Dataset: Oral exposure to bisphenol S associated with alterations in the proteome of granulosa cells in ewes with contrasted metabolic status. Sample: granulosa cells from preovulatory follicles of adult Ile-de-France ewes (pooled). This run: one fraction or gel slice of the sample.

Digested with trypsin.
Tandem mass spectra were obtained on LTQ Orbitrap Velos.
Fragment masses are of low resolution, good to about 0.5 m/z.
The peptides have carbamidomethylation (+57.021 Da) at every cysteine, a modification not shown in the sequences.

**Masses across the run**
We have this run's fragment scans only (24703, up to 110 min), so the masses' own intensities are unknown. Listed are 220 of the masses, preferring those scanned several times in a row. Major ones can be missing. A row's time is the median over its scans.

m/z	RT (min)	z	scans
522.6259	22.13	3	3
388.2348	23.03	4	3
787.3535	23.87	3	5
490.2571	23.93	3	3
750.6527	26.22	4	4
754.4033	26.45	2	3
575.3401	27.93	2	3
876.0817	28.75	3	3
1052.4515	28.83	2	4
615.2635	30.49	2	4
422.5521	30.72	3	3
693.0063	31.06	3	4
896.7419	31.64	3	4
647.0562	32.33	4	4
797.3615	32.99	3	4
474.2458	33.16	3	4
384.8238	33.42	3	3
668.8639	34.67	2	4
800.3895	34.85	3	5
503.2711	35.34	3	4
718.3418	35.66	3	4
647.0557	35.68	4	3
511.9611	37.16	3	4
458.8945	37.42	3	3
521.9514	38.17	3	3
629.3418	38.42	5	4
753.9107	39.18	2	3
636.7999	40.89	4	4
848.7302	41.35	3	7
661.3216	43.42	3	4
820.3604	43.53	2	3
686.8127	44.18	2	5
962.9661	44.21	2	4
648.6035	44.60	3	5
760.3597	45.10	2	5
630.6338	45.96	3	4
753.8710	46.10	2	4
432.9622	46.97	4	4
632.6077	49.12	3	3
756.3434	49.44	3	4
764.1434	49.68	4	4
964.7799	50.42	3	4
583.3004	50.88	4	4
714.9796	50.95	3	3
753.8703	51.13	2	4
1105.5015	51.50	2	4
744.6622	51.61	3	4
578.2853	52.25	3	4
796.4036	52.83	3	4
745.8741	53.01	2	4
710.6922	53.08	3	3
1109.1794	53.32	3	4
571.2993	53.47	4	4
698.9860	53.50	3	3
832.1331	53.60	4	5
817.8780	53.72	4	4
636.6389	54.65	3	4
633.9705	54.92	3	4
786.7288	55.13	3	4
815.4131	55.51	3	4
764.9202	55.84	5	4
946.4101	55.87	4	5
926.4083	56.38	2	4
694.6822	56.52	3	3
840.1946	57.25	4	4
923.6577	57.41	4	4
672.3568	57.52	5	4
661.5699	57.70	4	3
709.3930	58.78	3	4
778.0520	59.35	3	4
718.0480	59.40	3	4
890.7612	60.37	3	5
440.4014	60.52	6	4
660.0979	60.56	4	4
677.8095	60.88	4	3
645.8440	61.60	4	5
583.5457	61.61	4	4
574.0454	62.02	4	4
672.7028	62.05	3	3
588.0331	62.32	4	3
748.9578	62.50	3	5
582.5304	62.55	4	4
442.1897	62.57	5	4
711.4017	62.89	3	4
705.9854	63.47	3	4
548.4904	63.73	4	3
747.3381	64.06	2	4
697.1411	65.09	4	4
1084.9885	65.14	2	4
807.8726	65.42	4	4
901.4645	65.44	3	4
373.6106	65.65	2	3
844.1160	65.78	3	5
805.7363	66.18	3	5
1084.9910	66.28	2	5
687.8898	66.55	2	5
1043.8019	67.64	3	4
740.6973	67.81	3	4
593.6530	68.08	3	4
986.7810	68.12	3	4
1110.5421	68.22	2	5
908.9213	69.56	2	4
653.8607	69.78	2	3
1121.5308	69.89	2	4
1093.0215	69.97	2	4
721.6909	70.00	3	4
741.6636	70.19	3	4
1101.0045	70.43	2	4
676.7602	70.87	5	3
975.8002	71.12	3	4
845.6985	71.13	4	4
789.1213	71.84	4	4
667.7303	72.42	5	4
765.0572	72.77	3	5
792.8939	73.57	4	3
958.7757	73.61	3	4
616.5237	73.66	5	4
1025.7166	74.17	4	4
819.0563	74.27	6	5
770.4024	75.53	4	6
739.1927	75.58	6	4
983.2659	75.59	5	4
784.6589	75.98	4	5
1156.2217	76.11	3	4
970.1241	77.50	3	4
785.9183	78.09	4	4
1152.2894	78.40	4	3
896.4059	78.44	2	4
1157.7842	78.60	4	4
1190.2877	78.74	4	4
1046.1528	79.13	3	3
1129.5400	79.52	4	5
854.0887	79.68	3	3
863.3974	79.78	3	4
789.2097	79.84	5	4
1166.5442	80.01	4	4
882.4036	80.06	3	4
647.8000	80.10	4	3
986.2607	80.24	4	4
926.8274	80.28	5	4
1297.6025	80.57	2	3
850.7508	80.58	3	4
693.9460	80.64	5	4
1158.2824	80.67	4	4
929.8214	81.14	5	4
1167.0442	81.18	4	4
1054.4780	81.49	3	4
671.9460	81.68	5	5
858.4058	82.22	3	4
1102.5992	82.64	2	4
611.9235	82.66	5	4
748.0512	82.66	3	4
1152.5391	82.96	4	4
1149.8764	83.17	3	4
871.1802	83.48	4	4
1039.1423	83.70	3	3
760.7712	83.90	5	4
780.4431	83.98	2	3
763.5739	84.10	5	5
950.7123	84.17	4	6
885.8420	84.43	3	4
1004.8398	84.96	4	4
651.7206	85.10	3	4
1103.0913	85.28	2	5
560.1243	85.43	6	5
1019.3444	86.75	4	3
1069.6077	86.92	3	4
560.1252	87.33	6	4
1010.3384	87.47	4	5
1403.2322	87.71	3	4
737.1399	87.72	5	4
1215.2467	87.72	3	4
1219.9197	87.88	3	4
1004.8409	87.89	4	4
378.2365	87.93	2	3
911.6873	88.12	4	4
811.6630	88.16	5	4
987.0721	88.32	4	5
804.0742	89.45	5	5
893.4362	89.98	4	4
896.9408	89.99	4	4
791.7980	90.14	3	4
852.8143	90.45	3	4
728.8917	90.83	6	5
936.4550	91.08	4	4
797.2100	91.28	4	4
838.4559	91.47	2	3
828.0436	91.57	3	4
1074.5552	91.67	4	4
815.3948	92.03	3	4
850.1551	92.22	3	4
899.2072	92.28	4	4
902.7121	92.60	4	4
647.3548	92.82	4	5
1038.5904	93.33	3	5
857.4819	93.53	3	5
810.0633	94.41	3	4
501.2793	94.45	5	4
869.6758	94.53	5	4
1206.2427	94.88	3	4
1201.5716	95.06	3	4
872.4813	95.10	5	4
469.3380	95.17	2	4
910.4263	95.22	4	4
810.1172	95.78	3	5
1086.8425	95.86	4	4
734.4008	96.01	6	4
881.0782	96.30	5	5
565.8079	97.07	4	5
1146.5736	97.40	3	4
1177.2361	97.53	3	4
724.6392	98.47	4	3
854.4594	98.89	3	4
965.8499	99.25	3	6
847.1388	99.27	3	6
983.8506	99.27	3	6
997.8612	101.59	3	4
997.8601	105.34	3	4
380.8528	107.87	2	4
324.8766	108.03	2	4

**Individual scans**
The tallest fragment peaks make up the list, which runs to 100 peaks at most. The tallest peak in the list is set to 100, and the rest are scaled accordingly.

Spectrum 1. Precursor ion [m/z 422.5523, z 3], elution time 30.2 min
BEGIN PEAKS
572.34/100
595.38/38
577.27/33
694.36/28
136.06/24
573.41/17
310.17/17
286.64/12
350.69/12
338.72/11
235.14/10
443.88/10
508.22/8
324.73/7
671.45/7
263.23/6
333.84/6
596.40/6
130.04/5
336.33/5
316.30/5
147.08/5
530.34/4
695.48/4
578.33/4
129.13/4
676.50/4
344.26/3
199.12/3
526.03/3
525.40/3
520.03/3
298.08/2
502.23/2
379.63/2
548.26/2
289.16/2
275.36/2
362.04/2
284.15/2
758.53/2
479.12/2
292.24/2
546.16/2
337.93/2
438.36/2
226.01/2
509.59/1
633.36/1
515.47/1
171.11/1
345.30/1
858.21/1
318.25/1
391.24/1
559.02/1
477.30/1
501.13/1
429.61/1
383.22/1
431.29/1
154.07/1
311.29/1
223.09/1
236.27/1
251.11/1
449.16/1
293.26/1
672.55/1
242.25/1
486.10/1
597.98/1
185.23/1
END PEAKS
Fragment annotation: 147.08 y(1), 310.17 y(2), 572.34 y(4), 286.64 y(4) 2+, 671.45 y(5), 336.33 y(5) 2+, 379.63 y(6) 2+, 508.22 b(4), 595.38 b(5), 298.08 b(5) 2+, 694.36 b(6), 129.13 y(1)-H2O, 577.27 b(5)-H2O, 289.16 b(5)-H2O 2+, 338.72 b(6)-H2O 2+, 136.06 Imm-Y, 573.41 y(4) 13C, 578.33 b(5)-H2O 13C, 596.40 b(5) 13C, 672.55 y(5) 13C, 695.48 b(6) 13C
Call: KESYSVYVYK
Confidence: 99%
From: Histone H2B (JEQ12_010697, A0A6P3EP13)

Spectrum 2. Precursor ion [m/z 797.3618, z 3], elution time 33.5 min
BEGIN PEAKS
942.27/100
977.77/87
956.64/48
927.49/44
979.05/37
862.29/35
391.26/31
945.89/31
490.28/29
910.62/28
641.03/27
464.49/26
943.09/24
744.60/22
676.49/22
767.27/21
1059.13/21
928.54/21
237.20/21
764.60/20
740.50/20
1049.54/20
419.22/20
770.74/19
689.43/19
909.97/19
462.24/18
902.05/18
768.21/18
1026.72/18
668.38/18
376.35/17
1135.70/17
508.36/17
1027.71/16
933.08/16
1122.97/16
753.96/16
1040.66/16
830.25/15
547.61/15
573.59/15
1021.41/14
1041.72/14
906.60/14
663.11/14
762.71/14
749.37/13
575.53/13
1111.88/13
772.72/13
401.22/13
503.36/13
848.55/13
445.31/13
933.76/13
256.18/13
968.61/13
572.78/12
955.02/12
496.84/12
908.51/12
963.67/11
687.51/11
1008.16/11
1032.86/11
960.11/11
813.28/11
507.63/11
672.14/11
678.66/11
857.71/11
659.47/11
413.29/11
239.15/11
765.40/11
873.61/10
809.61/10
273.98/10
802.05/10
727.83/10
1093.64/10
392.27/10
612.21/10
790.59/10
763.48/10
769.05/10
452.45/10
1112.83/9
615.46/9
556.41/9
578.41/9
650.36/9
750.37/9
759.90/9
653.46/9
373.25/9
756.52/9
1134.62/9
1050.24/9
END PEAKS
Fragment annotation: 376.35 y(3), 676.49 y(5), 790.59 y(6), 927.49 y(7), 1040.66 y(8), 689.43 y(11) 2+, 862.29 y(14) 2+, 942.27 y(15) 2+, 977.77 y(16) 2+, 508.36 b(5), 668.38 b(6), 767.27 b(7), 1008.16 b(17) 2+, 256.18 b(3)-H2O, 419.22 b(4)-H2O, 490.28 b(5)-H2O, 928.54 y(7) 13C
Call: GDTYACVVM(+15.99)HEALHNHYTQK
Confidence: 99%
From: Uncharacterized protein (A0AC11DIZ4)

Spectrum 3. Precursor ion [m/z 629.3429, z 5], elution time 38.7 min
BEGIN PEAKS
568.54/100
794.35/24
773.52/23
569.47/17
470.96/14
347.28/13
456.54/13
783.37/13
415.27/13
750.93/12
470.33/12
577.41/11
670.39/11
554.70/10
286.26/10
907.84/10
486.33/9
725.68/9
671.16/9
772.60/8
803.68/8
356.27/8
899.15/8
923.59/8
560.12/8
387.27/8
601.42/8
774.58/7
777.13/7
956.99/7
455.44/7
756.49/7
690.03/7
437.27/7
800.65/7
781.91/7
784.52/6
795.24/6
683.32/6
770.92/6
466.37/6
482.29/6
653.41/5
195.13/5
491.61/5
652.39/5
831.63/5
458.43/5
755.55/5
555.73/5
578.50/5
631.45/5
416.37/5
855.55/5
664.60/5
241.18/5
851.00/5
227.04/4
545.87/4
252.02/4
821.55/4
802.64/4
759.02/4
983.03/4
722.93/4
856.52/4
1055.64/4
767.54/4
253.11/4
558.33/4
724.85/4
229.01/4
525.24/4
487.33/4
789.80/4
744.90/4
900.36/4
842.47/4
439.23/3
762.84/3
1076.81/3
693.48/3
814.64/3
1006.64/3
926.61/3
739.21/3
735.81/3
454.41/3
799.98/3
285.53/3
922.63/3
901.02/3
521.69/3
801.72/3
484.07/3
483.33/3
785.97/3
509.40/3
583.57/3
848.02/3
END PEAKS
Fragment annotation: 347.28 y(3), 577.41 y(5), 773.52 y(7), 759.02 y(14) 2+, 907.84 y(17) 2+, 286.26 b(2), 415.27 b(3), 486.33 b(4), 670.39 b(6), 783.37 b(7), 470.33 b(8) 2+, 568.54 b(10) 2+, 756.49 y(7)-NH3, 652.39 b(6)-H2O, 653.41 b(6)-NH3, 416.37 b(3) 13C, 487.33 b(4) 13C, 578.50 y(5) 13C, 774.58 y(7) 13C, 784.52 b(7) 13C
Call: REEAPSLRPVPPPISGGGYRPRPVTETAR
Confidence: 99%
From: Fibrinogen beta chain (JEQ12_007054, A0A836CUX2)

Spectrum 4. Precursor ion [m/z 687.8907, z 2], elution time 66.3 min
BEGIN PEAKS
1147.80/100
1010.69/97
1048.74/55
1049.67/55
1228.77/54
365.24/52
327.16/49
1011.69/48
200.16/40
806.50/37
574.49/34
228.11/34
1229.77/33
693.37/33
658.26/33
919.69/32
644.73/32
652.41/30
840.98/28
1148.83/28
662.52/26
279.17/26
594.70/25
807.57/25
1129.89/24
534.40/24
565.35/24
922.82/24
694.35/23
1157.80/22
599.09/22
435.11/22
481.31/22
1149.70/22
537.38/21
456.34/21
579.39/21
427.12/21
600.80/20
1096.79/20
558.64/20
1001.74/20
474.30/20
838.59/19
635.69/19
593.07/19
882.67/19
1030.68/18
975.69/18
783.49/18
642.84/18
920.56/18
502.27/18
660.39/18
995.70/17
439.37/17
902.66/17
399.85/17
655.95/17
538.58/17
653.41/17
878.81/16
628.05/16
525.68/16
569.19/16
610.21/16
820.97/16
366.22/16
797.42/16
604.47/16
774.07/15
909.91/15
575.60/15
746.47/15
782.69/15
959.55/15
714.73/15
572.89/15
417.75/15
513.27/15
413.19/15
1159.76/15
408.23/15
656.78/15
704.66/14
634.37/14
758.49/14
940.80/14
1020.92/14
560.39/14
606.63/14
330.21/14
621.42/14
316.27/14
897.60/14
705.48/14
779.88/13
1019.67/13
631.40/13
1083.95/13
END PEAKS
Fragment annotation: 365.24 y(3), 537.38 y(5), 693.37 y(6), 806.50 y(7), 919.69 y(8), 1048.74 y(9), 1147.80 y(10), 574.49 y(10) 2+, 228.11 b(2), 327.16 b(3), 456.34 b(4), 838.59 b(7), 1010.69 b(9), 1157.80 b(10), 1228.77 b(11), 439.37 b(4)-NH3, 200.16 a(2), 366.22 y(3) 13C, 807.57 y(7) 13C, 920.56 y(8) 13C, 1011.69 b(9) 13C, 1148.83 y(10) 13C, 1229.77 b(11) 13C
Call: NIVEILRGDFAK
Confidence: 99%
From: Fibrinogen alpha chain (FGA, A0AC11E6W8)

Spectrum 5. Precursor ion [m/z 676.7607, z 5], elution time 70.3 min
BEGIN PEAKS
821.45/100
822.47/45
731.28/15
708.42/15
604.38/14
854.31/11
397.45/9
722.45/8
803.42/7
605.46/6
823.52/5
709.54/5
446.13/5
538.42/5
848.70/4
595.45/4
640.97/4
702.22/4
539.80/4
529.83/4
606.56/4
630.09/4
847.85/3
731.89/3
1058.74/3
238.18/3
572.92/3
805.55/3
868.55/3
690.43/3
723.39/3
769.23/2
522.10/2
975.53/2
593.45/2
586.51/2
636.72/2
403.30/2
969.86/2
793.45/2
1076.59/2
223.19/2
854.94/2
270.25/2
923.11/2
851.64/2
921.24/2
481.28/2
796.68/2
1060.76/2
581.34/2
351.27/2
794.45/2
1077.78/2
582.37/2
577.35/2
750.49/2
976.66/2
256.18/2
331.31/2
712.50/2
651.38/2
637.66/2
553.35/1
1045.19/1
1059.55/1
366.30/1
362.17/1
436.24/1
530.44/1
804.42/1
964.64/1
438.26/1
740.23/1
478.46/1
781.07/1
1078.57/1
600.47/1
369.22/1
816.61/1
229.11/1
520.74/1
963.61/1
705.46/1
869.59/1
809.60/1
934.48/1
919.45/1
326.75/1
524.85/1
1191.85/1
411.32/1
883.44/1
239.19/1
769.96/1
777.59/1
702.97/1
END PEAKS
Fragment annotation: 604.38 y(5), 731.28 y(19) 3+, 593.45 b(6), 708.42 b(7), 821.45 b(8), 975.53 b(10), 1076.59 b(11), 595.45 b(12) 2+, 690.43 b(7)-H2O, 803.42 b(8)-H2O, 605.46 y(5) 13C, 709.54 b(7) 13C, 804.42 b(8)-H2O 13C, 822.47 b(8) 13C, 976.66 b(10) 13C, 1077.78 b(11) 13C
Call: AVGHLDDLPGTLSDLSDLHAHKLRVDPVNFK
Confidence: 99%
From: Hemoglobin subunit alpha-1/2 (P68240) (or a close relative)

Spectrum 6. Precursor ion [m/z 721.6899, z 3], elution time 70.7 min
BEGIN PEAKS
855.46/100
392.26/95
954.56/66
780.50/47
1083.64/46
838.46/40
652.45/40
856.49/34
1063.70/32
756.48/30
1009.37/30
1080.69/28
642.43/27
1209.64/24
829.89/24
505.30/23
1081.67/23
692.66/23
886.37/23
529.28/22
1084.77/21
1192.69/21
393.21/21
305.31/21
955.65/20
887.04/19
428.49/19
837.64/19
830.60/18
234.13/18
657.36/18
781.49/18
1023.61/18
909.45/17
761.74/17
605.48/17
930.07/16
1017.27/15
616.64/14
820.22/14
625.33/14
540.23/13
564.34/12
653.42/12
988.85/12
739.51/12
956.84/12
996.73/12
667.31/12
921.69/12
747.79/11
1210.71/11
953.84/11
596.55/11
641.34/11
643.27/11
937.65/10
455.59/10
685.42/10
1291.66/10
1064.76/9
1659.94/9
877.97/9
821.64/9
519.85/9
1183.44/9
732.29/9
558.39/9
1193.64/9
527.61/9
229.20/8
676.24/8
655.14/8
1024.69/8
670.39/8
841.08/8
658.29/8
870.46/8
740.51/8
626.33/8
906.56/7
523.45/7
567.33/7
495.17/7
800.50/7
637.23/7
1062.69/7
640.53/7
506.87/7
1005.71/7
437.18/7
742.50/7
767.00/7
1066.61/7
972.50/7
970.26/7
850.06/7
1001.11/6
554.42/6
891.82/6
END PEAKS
Fragment annotation: 234.13 y(2), 305.31 y(3), 392.26 y(4), 505.30 y(5), 652.45 y(6), 780.50 y(7), 909.45 y(8), 1023.61 y(9), 1080.69 y(10), 1209.64 y(11), 605.48 y(11) 2+, 655.14 y(12) 2+, 761.74 y(14) 2+, 529.28 b(5), 642.43 b(6), 855.46 b(8), 954.56 b(9), 1083.64 b(10), 692.66 b(13) 2+, 829.89 b(15) 2+, 886.37 b(16) 2+, 930.07 b(17) 2+, 1009.37 b(19) 2+, 1005.71 y(9)-H2O, 596.55 y(11)-H2O 2+, 1291.66 y(12)-NH3, 625.33 b(6)-NH3, 838.46 b(8)-NH3, 1066.61 b(10)-NH3, 756.48 b(14) 2+ or b(7), 393.21 y(4) 13C, 643.27 b(6) 13C, 653.42 y(6) 13C, 781.49 y(7) 13C, 856.49 b(8) 13C, 955.65 b(9) 13C, 1024.69 y(9) 13C, 1081.67 y(10) 13C, 1084.77 b(10) 13C, 1210.71 y(11) 13C
Call: LGEDNINVVEGNEQFISASK
Confidence: 99%
From: Serine protease 1 (PRSS1, P00760, Bos taurus), a common contaminant

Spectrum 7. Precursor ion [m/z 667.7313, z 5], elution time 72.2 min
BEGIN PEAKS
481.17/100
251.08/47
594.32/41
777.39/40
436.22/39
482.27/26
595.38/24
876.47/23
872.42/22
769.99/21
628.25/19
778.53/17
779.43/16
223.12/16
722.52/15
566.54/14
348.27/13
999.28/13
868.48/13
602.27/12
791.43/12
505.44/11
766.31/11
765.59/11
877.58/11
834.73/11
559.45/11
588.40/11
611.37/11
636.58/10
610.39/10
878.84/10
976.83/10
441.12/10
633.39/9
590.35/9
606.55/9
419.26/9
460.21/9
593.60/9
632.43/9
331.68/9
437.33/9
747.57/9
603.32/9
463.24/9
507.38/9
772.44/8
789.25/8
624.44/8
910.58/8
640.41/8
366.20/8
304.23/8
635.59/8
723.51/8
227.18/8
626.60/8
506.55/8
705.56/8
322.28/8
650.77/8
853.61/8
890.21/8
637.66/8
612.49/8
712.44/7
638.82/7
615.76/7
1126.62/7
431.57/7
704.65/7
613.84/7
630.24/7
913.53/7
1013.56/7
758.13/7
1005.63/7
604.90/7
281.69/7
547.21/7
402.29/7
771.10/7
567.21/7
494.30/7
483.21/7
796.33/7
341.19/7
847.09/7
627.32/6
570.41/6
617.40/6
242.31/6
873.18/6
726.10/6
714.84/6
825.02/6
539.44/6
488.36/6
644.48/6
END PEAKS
Fragment annotation: 322.28 y(2), 436.22 y(3), 331.68 y(5) 2+, 777.39 y(6), 876.47 y(7), 1013.56 y(8), 507.38 y(8) 2+, 1126.62 y(9), 765.59 y(12) 2+, 251.08 b(2), 366.20 b(3), 481.17 b(4), 594.32 b(5), 722.52 b(6), 613.84 b(11) 2+, 304.23 y(2)-H2O, 419.26 y(3)-NH3, 348.27 b(3)-H2O, 463.24 b(4)-H2O, 223.12 a(2), 437.33 y(3) 13C, 482.27 b(4) 13C, 723.51 b(6) 13C, 877.58 y(7) 13C
Call: HLDDLKGTFAQLSELHCDKLHVDPENFR
Confidence: 99%
From: Hemoglobin subunit beta (HBB, P02075) (or a close relative)

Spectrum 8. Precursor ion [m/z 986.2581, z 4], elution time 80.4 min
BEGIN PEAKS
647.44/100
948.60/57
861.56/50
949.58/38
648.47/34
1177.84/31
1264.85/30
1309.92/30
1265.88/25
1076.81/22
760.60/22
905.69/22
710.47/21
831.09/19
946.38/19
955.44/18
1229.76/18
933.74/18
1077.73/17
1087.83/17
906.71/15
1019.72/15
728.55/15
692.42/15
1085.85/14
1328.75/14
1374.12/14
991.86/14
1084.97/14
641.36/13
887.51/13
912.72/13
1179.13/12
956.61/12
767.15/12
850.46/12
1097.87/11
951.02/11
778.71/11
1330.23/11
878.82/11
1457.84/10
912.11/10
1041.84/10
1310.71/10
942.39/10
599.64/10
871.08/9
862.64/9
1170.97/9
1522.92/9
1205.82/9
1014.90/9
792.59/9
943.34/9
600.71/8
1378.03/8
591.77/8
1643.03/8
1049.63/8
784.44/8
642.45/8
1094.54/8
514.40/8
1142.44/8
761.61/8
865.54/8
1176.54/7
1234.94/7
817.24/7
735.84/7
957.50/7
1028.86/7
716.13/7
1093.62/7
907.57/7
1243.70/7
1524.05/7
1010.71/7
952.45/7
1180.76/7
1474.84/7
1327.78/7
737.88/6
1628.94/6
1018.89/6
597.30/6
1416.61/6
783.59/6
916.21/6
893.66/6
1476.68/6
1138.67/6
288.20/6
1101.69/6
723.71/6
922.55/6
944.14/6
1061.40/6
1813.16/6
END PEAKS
Fragment annotation: 288.20 y(2), 647.44 y(5), 760.60 y(6), 861.56 y(7), 948.60 y(8), 1076.81 y(9), 1177.84 y(10), 1264.85 y(11), 1378.03 y(12), 871.08 y(15) 2+, 1234.94 y(21) 2+, 641.36 b(6), 728.55 b(7), 1327.78 b(13), 1474.84 b(14), 737.88 b(14) 2+, 831.09 b(15) 2+, 887.51 b(16) 2+, 916.21 b(17) 2+, 710.47 b(7)-H2O, 1180.76 b(12)-H2O, 1457.84 b(14)-NH3, 648.47 y(5) 13C, 761.61 y(6) 13C, 862.64 y(7) 13C, 949.58 y(8) 13C, 1077.73 y(9) 13C, 1265.88 y(11) 13C
Call: EGFGHLSPTGNTEFWLGNEKIHLISTQSTIPYVLR
Confidence: 99%
From: Fibrinogen gamma chain (FGG, A0AC11BYL8)

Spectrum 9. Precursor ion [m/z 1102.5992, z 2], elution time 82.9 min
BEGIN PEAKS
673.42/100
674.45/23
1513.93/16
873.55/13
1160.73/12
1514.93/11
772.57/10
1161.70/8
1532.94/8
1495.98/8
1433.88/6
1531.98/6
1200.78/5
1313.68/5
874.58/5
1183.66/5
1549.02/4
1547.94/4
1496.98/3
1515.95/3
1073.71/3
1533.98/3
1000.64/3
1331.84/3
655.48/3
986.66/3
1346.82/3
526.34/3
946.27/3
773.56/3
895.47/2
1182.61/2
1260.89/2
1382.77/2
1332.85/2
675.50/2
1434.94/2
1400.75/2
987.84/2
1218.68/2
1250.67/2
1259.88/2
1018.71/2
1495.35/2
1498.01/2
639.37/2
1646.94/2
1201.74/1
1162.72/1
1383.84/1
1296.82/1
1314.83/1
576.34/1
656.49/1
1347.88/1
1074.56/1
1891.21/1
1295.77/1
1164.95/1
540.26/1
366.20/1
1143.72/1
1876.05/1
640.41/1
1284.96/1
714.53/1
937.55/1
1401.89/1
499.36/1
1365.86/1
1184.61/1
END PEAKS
Fragment annotation: 673.42 y(6), 772.57 y(7), 873.55 y(8), 986.66 y(9), 1073.71 y(10), 1160.73 y(11), 1346.82 y(13), 1433.88 y(14), 1547.94 y(15), 946.27 y(18) 2+, 1331.84 b(13), 1531.98 b(15), 655.48 y(6)-H2O, 1200.78 b(12)-H2O, 1313.68 b(13)-H2O, 1513.93 b(15)-H2O, 674.45 y(6) 13C, 773.56 y(7) 13C, 874.58 y(8) 13C, 987.84 y(9) 13C, 1074.56 y(10) 13C, 1161.70 y(11) 13C, 1332.85 b(13) 13C, 1347.88 y(13) 13C, 1434.94 y(14) 13C, 1549.02 y(15) 13C
Call: ISLPFVNSSVSSLTVPSSNIR
Confidence: 99%
From: Uncharacterized protein (LOC114117619, A0AC11D390)

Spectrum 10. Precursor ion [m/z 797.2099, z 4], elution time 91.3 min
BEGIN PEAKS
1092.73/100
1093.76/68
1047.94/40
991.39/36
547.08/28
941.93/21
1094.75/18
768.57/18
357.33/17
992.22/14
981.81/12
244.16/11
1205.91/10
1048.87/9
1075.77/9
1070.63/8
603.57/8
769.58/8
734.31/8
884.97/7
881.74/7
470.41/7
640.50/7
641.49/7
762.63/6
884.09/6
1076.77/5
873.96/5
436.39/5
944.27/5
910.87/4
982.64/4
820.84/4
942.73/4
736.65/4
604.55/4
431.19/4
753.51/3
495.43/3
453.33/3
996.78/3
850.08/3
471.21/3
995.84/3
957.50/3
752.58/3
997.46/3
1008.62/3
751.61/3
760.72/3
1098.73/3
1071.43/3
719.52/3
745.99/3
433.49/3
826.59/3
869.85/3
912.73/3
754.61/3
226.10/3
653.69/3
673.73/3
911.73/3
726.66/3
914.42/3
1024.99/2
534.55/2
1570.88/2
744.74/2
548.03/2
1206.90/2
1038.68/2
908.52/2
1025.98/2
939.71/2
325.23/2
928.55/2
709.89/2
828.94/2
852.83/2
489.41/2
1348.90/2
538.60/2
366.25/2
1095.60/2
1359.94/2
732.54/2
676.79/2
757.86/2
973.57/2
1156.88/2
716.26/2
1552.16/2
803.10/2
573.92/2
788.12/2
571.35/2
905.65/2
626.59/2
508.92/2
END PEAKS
Fragment annotation: 244.16 y(2), 357.33 y(3), 470.41 y(4), 640.50 y(6), 768.57 y(7), 881.74 y(8), 995.84 y(9), 1092.73 y(10), 547.08 y(10) 2+, 1205.91 y(11), 957.50 b(8), 1070.63 b(9), 941.93 b(18) 2+, 991.39 b(19) 2+, 1047.94 b(20) 2+, 981.81 b(28) 3+, 453.33 y(4)-NH3, 1075.77 y(10)-NH3, 769.58 y(7) 13C, 1076.77 y(10)-NH3 13C, 1093.76 y(10) 13C, 1206.90 y(11) 13C
Call: N(+0.98)DEELNKLLGKVTIAQGGVLPNIQAVLLPK
Confidence: 80%
Alternatives: NDEELN(+0.98)KLLGKVTIAQGGVLPNIQAVLLPK - 15%
From: Histone H2A (JEQ12_000787, A0A836D6V4)

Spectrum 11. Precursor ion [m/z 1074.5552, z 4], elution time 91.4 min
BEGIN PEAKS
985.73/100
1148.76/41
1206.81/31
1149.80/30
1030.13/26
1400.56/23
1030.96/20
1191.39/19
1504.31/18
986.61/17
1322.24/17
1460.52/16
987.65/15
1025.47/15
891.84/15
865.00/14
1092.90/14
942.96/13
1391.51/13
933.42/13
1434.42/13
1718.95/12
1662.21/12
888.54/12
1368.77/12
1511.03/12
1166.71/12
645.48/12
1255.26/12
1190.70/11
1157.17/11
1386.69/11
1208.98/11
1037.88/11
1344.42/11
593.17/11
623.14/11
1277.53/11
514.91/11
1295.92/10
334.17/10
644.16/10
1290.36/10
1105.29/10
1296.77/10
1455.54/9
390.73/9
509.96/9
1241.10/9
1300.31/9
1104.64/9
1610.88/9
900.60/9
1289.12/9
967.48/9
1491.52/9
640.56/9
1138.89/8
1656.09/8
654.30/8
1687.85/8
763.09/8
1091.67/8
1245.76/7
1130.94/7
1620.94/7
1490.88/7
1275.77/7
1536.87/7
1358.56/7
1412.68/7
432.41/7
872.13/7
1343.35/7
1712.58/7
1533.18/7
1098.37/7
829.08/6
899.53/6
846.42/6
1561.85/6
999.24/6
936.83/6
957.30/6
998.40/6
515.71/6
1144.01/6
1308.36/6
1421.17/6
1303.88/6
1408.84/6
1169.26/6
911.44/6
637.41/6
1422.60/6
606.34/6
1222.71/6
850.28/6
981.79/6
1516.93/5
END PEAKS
Fragment annotation: 432.41 y(3), 645.48 y(5), 888.54 y(8), 985.73 y(9), 1148.76 y(10), 1295.92 y(11), 1610.88 y(14), 900.60 b(9), 850.28 b(16) 2+, 1157.17 b(22) 2+, 1206.81 b(23) 2+, 1343.35 b(25) 2+, 1656.09 b(30) 2+, 1104.64 b(30) 3+, 1434.42 b(27)-H2O 2+, 942.96 y(25) 3+ or y(16) 2+, 986.61 y(9) 13C, 1149.80 y(10) 13C, 1296.77 y(11) 13C
Call: SAPSVTLFPPSKEELDTNKATVVCLISDFYPGSVNVVWK
Confidence: 90%
From: Ig-like domain-containing protein (JEQ12_007521, A0A836CU14)

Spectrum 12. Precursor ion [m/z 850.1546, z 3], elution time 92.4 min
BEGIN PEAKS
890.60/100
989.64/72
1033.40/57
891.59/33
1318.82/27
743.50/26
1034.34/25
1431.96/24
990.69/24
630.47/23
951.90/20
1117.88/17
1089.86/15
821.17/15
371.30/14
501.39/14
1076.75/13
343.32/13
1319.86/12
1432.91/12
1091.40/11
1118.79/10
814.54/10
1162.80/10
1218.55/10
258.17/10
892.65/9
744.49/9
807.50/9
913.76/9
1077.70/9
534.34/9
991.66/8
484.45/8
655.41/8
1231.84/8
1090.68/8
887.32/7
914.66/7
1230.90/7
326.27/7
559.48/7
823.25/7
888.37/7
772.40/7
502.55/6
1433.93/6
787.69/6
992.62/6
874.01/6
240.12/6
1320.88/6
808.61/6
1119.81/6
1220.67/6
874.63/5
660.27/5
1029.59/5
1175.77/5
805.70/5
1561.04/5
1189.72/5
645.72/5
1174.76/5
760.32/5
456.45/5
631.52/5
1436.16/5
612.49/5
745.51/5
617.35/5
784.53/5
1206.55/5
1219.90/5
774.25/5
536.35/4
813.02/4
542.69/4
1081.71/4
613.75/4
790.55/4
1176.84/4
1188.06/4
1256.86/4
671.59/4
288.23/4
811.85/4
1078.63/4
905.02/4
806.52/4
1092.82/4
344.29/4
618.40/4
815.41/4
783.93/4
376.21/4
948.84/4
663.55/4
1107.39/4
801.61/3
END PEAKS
Fragment annotation: 288.23 y(2), 501.39 y(4), 630.47 y(5), 743.50 y(6), 890.60 y(7), 989.64 y(8), 1117.88 y(9), 1230.90 y(10), 887.32 y(15) 2+, 951.90 y(16) 2+, 1033.40 y(17) 2+, 1089.86 y(18) 2+, 1174.76 y(20) 2+, 1218.55 y(21) 2+, 258.17 b(3), 371.30 b(4), 484.45 b(5), 1162.80 b(10), 1318.82 b(12), 1431.96 b(13), 1081.71 b(19) 2+, 612.49 y(5)-H2O, 821.17 b(15)-H2O 2+, 343.32 a(4), 456.45 a(5), 631.52 y(5) 13C, 744.49 y(6) 13C, 891.59 y(7) 13C, 990.69 y(8) 13C, 1118.79 y(9) 13C, 1319.86 b(12) 13C, 1432.91 b(13) 13C
Call: ISGLIYEETRGVLKVFLENVIR
Confidence: 99%
From: Histone H4 (JEQ12_000786, A0A836CVN3)

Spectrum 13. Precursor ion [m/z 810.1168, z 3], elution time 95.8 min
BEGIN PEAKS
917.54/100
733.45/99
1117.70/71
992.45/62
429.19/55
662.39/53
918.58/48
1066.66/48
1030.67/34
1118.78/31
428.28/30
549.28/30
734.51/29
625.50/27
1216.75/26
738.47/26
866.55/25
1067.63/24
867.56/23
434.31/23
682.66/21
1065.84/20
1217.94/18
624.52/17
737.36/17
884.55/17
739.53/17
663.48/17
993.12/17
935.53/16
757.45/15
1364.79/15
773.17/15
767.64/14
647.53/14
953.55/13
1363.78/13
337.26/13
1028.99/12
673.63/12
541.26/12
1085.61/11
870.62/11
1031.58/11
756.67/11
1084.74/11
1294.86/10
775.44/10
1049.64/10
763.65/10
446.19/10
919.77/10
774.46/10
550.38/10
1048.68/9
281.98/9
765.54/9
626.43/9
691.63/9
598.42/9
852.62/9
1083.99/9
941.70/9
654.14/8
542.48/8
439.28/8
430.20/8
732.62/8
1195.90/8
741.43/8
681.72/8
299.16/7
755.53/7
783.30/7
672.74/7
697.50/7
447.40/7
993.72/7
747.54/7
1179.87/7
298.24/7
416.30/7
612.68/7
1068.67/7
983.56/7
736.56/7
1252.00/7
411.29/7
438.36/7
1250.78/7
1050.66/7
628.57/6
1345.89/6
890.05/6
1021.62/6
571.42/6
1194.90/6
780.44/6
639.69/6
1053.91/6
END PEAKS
Fragment annotation: 434.31 y(4), 549.28 y(5), 662.39 y(6), 733.45 y(7), 917.54 y(9), 1030.67 y(10), 1117.70 y(11), 1216.75 y(12), 773.17 y(15) 2+, 992.45 y(19) 2+, 1065.84 y(20) 2+, 299.16 b(3), 446.19 b(4), 755.53 b(7), 884.55 b(8), 1084.74 b(10), 756.67 b(14) 2+, 416.30 y(4)-H2O, 428.28 b(4)-H2O, 429.19 b(4)-NH3, 738.47 b(7)-NH3, 866.55 b(8)-H2O, 953.55 b(9)-H2O, 1066.66 b(10)-H2O, 647.53 b(12)-H2O 2+, 747.54 b(14)-H2O 2+, 430.20 b(4)-NH3 13C, 550.38 y(5) 13C, 663.48 y(6) 13C, 734.51 y(7) 13C, 918.58 y(9) 13C, 1031.58 y(10) 13C, 1118.78 y(11) 13C, 1217.94 y(12) 13C
Call: QGLM(+15.99)PVLESLKVSILAAIDEASK
Confidence: 99%
From: Apolipoprotein A1 (APOA1, A0AC11CS51)

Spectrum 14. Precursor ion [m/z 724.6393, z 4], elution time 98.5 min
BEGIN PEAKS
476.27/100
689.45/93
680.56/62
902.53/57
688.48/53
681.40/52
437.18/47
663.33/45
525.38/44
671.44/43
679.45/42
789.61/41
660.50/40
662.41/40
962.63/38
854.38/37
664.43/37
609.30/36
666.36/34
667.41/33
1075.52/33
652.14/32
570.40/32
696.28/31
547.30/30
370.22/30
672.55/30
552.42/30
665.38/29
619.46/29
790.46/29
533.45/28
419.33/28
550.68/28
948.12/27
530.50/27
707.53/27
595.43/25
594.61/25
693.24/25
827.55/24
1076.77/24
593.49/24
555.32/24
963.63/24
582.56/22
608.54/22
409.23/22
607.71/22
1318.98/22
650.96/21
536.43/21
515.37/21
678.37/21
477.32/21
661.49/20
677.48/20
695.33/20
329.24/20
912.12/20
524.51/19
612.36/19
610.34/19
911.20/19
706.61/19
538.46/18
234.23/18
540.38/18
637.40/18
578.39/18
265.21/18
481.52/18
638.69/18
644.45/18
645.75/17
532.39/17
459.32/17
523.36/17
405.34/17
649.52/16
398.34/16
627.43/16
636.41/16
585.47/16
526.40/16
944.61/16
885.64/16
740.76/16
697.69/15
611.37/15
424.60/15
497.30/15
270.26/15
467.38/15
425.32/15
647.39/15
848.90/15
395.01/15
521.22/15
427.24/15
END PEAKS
Fragment annotation: 234.23 y(2), 419.33 y(4), 476.27 y(5), 547.30 y(6), 660.50 y(7), 789.61 y(8), 902.53 y(9), 652.14 y(13) 2+, 854.38 y(16) 2+, 911.20 y(17) 2+, 329.24 b(4), 570.40 b(7), 962.63 b(11), 1075.52 b(12), 948.12 b(19) 2+, 459.32 y(5)-NH3, 552.42 b(7)-H2O, 944.61 b(11)-H2O, 477.32 y(5) 13C, 661.49 y(7) 13C, 963.63 b(11) 13C
Call: VGATAAVYSAAILEYLTAEVLELAGNASK
Confidence: 90%
From: Histone H2A.Z (H2AZ1, Q6YNC8)

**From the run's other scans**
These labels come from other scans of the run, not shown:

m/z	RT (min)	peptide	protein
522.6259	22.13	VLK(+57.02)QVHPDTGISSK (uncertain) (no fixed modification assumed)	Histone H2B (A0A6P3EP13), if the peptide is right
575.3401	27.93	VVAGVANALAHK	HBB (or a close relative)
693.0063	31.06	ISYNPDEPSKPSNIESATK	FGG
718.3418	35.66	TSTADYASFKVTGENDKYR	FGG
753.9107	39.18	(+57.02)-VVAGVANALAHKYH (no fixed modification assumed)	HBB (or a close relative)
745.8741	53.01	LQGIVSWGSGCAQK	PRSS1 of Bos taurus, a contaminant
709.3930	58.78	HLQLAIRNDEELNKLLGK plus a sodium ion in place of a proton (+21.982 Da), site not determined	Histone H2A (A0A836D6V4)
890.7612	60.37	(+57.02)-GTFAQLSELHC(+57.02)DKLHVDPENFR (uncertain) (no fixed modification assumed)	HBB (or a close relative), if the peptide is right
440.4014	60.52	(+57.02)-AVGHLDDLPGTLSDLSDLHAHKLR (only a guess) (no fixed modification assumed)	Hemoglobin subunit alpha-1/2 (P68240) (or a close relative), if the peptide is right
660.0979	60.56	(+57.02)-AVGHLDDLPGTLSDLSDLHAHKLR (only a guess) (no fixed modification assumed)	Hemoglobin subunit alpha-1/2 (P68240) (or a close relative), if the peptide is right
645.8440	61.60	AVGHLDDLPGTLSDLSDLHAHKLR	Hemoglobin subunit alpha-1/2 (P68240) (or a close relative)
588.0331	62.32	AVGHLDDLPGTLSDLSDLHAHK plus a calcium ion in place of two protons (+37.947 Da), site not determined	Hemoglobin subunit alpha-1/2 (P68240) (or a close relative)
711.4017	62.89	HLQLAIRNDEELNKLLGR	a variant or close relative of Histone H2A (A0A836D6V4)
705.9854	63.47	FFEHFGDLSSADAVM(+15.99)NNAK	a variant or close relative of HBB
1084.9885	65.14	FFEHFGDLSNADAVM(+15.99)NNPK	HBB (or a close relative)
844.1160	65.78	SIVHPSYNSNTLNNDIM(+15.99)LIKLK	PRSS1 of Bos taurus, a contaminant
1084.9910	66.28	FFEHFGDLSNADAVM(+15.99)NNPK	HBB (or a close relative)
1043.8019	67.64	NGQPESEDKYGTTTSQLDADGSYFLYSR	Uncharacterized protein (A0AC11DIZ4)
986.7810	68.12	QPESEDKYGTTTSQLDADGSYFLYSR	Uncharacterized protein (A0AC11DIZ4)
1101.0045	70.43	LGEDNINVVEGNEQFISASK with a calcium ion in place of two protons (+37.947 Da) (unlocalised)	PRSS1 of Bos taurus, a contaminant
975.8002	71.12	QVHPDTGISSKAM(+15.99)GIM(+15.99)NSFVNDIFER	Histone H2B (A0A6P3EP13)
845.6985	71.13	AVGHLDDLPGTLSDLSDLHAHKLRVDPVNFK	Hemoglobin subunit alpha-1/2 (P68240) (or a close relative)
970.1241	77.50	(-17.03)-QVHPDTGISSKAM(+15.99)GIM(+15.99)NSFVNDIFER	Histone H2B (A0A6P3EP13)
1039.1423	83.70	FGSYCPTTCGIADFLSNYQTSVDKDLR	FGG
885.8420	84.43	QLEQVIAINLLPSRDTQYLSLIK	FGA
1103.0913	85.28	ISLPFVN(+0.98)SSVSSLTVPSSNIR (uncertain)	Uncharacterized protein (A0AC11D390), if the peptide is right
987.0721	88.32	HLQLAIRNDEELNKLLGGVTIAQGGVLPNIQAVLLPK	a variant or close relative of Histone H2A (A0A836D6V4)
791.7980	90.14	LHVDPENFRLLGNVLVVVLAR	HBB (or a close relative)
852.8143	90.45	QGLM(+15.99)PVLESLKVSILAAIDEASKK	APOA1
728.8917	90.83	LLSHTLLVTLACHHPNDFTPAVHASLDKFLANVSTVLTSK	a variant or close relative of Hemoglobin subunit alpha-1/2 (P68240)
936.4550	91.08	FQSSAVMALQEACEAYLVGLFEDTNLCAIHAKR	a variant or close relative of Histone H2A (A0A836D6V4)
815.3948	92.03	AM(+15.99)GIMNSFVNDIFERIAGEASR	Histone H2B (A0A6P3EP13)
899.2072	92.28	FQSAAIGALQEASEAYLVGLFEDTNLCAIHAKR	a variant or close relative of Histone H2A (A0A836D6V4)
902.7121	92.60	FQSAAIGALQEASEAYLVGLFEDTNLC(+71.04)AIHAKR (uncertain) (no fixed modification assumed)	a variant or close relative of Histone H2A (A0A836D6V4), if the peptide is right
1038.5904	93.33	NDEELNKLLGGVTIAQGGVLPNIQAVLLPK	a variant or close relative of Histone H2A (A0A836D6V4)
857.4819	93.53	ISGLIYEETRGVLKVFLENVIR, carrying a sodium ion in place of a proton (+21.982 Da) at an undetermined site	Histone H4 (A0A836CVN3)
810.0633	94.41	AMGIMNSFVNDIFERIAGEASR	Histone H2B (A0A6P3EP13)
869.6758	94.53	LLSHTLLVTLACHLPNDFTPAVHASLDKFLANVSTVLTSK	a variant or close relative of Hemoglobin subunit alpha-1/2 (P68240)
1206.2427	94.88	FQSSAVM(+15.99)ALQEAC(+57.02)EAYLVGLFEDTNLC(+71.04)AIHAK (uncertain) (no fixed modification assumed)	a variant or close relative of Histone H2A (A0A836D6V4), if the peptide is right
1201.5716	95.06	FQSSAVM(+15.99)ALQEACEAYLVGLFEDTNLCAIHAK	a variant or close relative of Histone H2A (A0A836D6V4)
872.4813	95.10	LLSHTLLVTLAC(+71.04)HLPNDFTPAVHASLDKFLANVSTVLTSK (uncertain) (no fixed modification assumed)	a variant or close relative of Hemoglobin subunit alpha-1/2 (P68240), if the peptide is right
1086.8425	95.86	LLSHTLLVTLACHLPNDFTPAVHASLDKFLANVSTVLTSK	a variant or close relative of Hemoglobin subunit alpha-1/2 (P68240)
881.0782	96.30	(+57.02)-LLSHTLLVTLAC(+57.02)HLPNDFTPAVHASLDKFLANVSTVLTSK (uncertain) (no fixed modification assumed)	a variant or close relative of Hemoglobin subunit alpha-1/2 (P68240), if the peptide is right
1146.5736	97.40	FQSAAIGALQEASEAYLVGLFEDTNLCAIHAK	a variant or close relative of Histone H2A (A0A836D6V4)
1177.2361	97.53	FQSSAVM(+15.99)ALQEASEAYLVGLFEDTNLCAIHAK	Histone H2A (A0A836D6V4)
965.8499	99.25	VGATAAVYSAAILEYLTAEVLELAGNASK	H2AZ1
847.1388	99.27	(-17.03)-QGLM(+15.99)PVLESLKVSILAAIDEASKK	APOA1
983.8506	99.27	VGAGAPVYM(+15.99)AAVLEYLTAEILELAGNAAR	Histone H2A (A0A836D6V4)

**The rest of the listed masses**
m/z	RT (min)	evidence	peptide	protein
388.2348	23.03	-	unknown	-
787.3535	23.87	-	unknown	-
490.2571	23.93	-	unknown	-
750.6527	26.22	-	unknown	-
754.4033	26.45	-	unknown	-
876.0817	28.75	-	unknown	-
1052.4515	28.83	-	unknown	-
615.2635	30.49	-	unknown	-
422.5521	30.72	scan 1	KESYSVYVYK	Histone H2B (A0A6P3EP13)
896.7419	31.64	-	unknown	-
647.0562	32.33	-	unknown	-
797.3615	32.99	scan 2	GDTYACVVM(+15.99)HEALHNHYTQK	Uncharacterized protein (A0AC11DIZ4)
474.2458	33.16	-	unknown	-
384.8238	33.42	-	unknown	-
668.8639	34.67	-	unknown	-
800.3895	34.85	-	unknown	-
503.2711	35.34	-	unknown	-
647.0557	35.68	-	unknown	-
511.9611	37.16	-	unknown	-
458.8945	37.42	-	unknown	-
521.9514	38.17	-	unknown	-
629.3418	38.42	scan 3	REEAPSLRPVPPPISGGGYRPRPVTETAR	Fibrinogen beta chain (A0A836CUX2)
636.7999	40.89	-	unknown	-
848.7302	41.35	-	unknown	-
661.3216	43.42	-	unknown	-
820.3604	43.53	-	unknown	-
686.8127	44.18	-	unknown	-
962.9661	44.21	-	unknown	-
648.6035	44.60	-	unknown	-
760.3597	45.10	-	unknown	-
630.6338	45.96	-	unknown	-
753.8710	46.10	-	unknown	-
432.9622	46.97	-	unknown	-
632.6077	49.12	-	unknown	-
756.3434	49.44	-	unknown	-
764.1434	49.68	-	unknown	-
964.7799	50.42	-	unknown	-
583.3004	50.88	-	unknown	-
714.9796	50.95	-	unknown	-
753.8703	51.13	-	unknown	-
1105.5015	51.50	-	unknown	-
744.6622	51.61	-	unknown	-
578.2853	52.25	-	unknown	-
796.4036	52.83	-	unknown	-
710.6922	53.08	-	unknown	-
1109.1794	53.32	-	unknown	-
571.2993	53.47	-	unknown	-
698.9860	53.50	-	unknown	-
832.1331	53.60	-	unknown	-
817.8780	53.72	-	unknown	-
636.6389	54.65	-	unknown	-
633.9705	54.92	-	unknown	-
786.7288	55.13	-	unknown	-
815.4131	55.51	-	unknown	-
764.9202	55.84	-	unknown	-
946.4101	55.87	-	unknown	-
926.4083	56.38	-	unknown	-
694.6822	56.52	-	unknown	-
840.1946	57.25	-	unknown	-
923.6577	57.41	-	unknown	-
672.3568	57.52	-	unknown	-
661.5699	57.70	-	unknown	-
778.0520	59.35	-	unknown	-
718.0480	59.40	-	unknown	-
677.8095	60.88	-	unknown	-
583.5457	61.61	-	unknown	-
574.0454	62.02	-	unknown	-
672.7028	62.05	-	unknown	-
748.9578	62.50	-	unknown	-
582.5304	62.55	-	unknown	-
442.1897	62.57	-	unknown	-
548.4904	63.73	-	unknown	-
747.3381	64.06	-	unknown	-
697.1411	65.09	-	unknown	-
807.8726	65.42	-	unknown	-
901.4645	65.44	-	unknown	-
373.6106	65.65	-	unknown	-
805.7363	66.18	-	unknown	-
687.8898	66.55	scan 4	NIVEILRGDFAK	FGA
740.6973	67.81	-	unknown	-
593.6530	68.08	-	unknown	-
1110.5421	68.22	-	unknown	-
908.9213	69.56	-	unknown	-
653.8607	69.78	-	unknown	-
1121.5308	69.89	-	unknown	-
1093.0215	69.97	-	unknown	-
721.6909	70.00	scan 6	LGEDNINVVEGNEQFISASK	PRSS1 of Bos taurus, a contaminant
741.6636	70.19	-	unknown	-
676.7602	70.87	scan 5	AVGHLDDLPGTLSDLSDLHAHKLRVDPVNFK	Hemoglobin subunit alpha-1/2 (P68240) (or a close relative)
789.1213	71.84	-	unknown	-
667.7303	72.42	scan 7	HLDDLKGTFAQLSELHCDKLHVDPENFR	HBB (or a close relative)
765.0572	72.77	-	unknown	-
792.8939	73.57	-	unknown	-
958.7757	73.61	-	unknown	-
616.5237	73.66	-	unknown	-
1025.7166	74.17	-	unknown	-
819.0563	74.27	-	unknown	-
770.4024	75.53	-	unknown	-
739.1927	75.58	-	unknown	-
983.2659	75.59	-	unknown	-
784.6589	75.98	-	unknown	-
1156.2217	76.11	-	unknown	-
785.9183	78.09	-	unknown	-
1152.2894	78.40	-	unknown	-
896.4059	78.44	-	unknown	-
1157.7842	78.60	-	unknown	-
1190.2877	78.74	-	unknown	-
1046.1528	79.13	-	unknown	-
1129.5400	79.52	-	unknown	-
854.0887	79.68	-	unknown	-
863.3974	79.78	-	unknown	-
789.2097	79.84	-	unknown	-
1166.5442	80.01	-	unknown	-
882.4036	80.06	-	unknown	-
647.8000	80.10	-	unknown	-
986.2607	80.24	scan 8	EGFGHLSPTGNTEFWLGNEKIHLISTQSTIPYVLR	FGG
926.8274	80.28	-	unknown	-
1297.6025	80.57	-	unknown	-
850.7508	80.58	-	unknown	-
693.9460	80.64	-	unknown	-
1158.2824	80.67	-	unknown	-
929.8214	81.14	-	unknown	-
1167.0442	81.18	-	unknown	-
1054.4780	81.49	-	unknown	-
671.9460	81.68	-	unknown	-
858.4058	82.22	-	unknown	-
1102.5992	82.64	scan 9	ISLPFVNSSVSSLTVPSSNIR	Uncharacterized protein (A0AC11D390)
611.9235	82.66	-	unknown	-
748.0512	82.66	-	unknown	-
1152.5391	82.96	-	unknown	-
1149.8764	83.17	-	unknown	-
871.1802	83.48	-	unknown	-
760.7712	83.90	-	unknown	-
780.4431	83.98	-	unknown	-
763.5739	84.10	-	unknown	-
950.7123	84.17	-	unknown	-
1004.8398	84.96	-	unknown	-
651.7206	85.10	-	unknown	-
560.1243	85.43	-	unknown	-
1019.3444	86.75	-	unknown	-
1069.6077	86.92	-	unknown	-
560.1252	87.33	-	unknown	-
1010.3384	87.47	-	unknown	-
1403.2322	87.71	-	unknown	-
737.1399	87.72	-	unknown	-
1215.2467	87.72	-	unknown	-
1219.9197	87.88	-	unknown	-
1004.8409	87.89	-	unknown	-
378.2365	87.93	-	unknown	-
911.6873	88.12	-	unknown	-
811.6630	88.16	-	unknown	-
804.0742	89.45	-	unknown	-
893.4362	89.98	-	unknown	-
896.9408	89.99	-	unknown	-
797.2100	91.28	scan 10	N(+0.98)DEELNKLLGKVTIAQGGVLPNIQAVLLPK (site uncertain)	Histone H2A (A0A836D6V4)
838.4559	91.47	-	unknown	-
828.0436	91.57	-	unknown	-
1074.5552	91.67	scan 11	SAPSVTLFPPSKEELDTNKATVVCLISDFYPGSVNVVWK	Ig-like domain-containing protein (A0A836CU14)
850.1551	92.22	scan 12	ISGLIYEETRGVLKVFLENVIR	Histone H4 (A0A836CVN3)
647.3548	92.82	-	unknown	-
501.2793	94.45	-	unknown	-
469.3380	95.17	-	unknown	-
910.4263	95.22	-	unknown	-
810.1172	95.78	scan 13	QGLM(+15.99)PVLESLKVSILAAIDEASK	APOA1
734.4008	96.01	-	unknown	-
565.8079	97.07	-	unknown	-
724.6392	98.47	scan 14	VGATAAVYSAAILEYLTAEVLELAGNASK	H2AZ1
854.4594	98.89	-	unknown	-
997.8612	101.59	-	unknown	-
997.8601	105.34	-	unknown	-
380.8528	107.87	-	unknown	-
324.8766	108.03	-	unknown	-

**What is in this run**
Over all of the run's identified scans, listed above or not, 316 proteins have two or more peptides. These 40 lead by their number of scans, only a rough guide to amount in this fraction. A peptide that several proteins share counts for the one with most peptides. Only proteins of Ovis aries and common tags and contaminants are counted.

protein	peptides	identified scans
Hemoglobin subunit beta (HBB, P02075)	43	513
Hemoglobin subunit alpha-1/2 (P68240)	39	372
Histone H2A (JEQ12_000787, A0A836D6V4)	49	351
Histone H4 (JEQ12_000786, A0A836CVN3)	21	266
Histone H2B (JEQ12_010697, A0A6P3EP13)	27	186
Fibrinogen alpha chain (FGA, A0AC11E6W8)	55	173
Fibrinogen gamma chain (FGG, A0AC11BYL8)	37	143
Serine protease 1 (PRSS1, P00760, Bos taurus), a common contaminant	13	121
Ig-like domain-containing protein (JEQ12_007521, A0A836CU14)	28	120
Apolipoprotein A1 (APOA1, A0AC11CS51)	42	114
Albumin (ALB, P14639)	38	96
Fibrinogen beta chain (JEQ12_007054, A0A836CUX2)	25	52
Peptidylprolyl isomerase B (PPIB, A0AC11CM63)	20	46
Ubiquitin-ribosomal protein eL40 fusion protein (UBA52, P0C276) (or a close relative)	12	45
Uncharacterized protein (A0AC11DIZ4)	19	43
Transthyretin (TTR, P12303)	12	43
Keratin, type II cytoskeletal 1 (KRT1, P04264, Homo sapiens), a common contaminant	23	37
Histone H2A.Z (H2AZ1, Q6YNC8)	5	28
10 kDa heat shock protein, mitochondrial (JEQ12_006043, A0A836A170)	12	26
Uncharacterized protein (LOC114117619, A0AC11D390)	7	24
Ig-like domain-containing protein (JEQ12_013893, A0A836A6X3)	10	22
Glutathione S-transferase (JEQ12_010444, A0A6P7D5Q5)	7	22
Complement C3 (JEQ12_016412, A0A836AC75)	18	21
Small ribosomal subunit protein uS13 (JEQ12_010245, A0A6P3ENG9)	11	18
Cytochrome b5 type A (microsomal) (CYB5A, A0AC11BX33)	10	18
H1.1 linker histone, cluster member (H1-1, A0AC11D1V3)	7	18
Ribosomal protein S16 (RPS16, A0AC11CPN5)	13	17
Peptidylprolyl isomerase A (PPIA, A0AC11ASR1)	9	17
Keratin, type I cytoskeletal 10 (KRT10, P13645, Homo sapiens), a common contaminant	12	16
Heat shock protein beta-1 (JEQ12_012626, A0A6P7DEW2)	8	16
Mesencephalic astrocyte derived neurotrophic factor (MANF, A0AC11CQC6)	12	15
Peroxiredoxin-2 (JEQ12_016260, A0A6P7E1M0)	11	15
Albumin (ALB, P02769, Bos taurus), a common contaminant	12	14
Serpin H1 (JEQ12_006379, A0A836CUZ5)	8	14
ATP synthase peripheral stalk subunit OSCP, mitochondrial (JEQ12_001161, A0A836D8K3)	8	14
Uncharacterized protein (LOC101110664, A0AC11BVF5)	8	14
Protein Wnt (JEQ12_014423, A0A836AGZ5)	9	13
Uncharacterized protein (RPL27, A0AC11CCZ8)	9	13
Transmembrane p24 trafficking protein 10 (TMED10, A0AC11C135)	7	13
Signal recognition particle receptor subunit beta (JEQ12_001804, A0A836AQP3)	11	12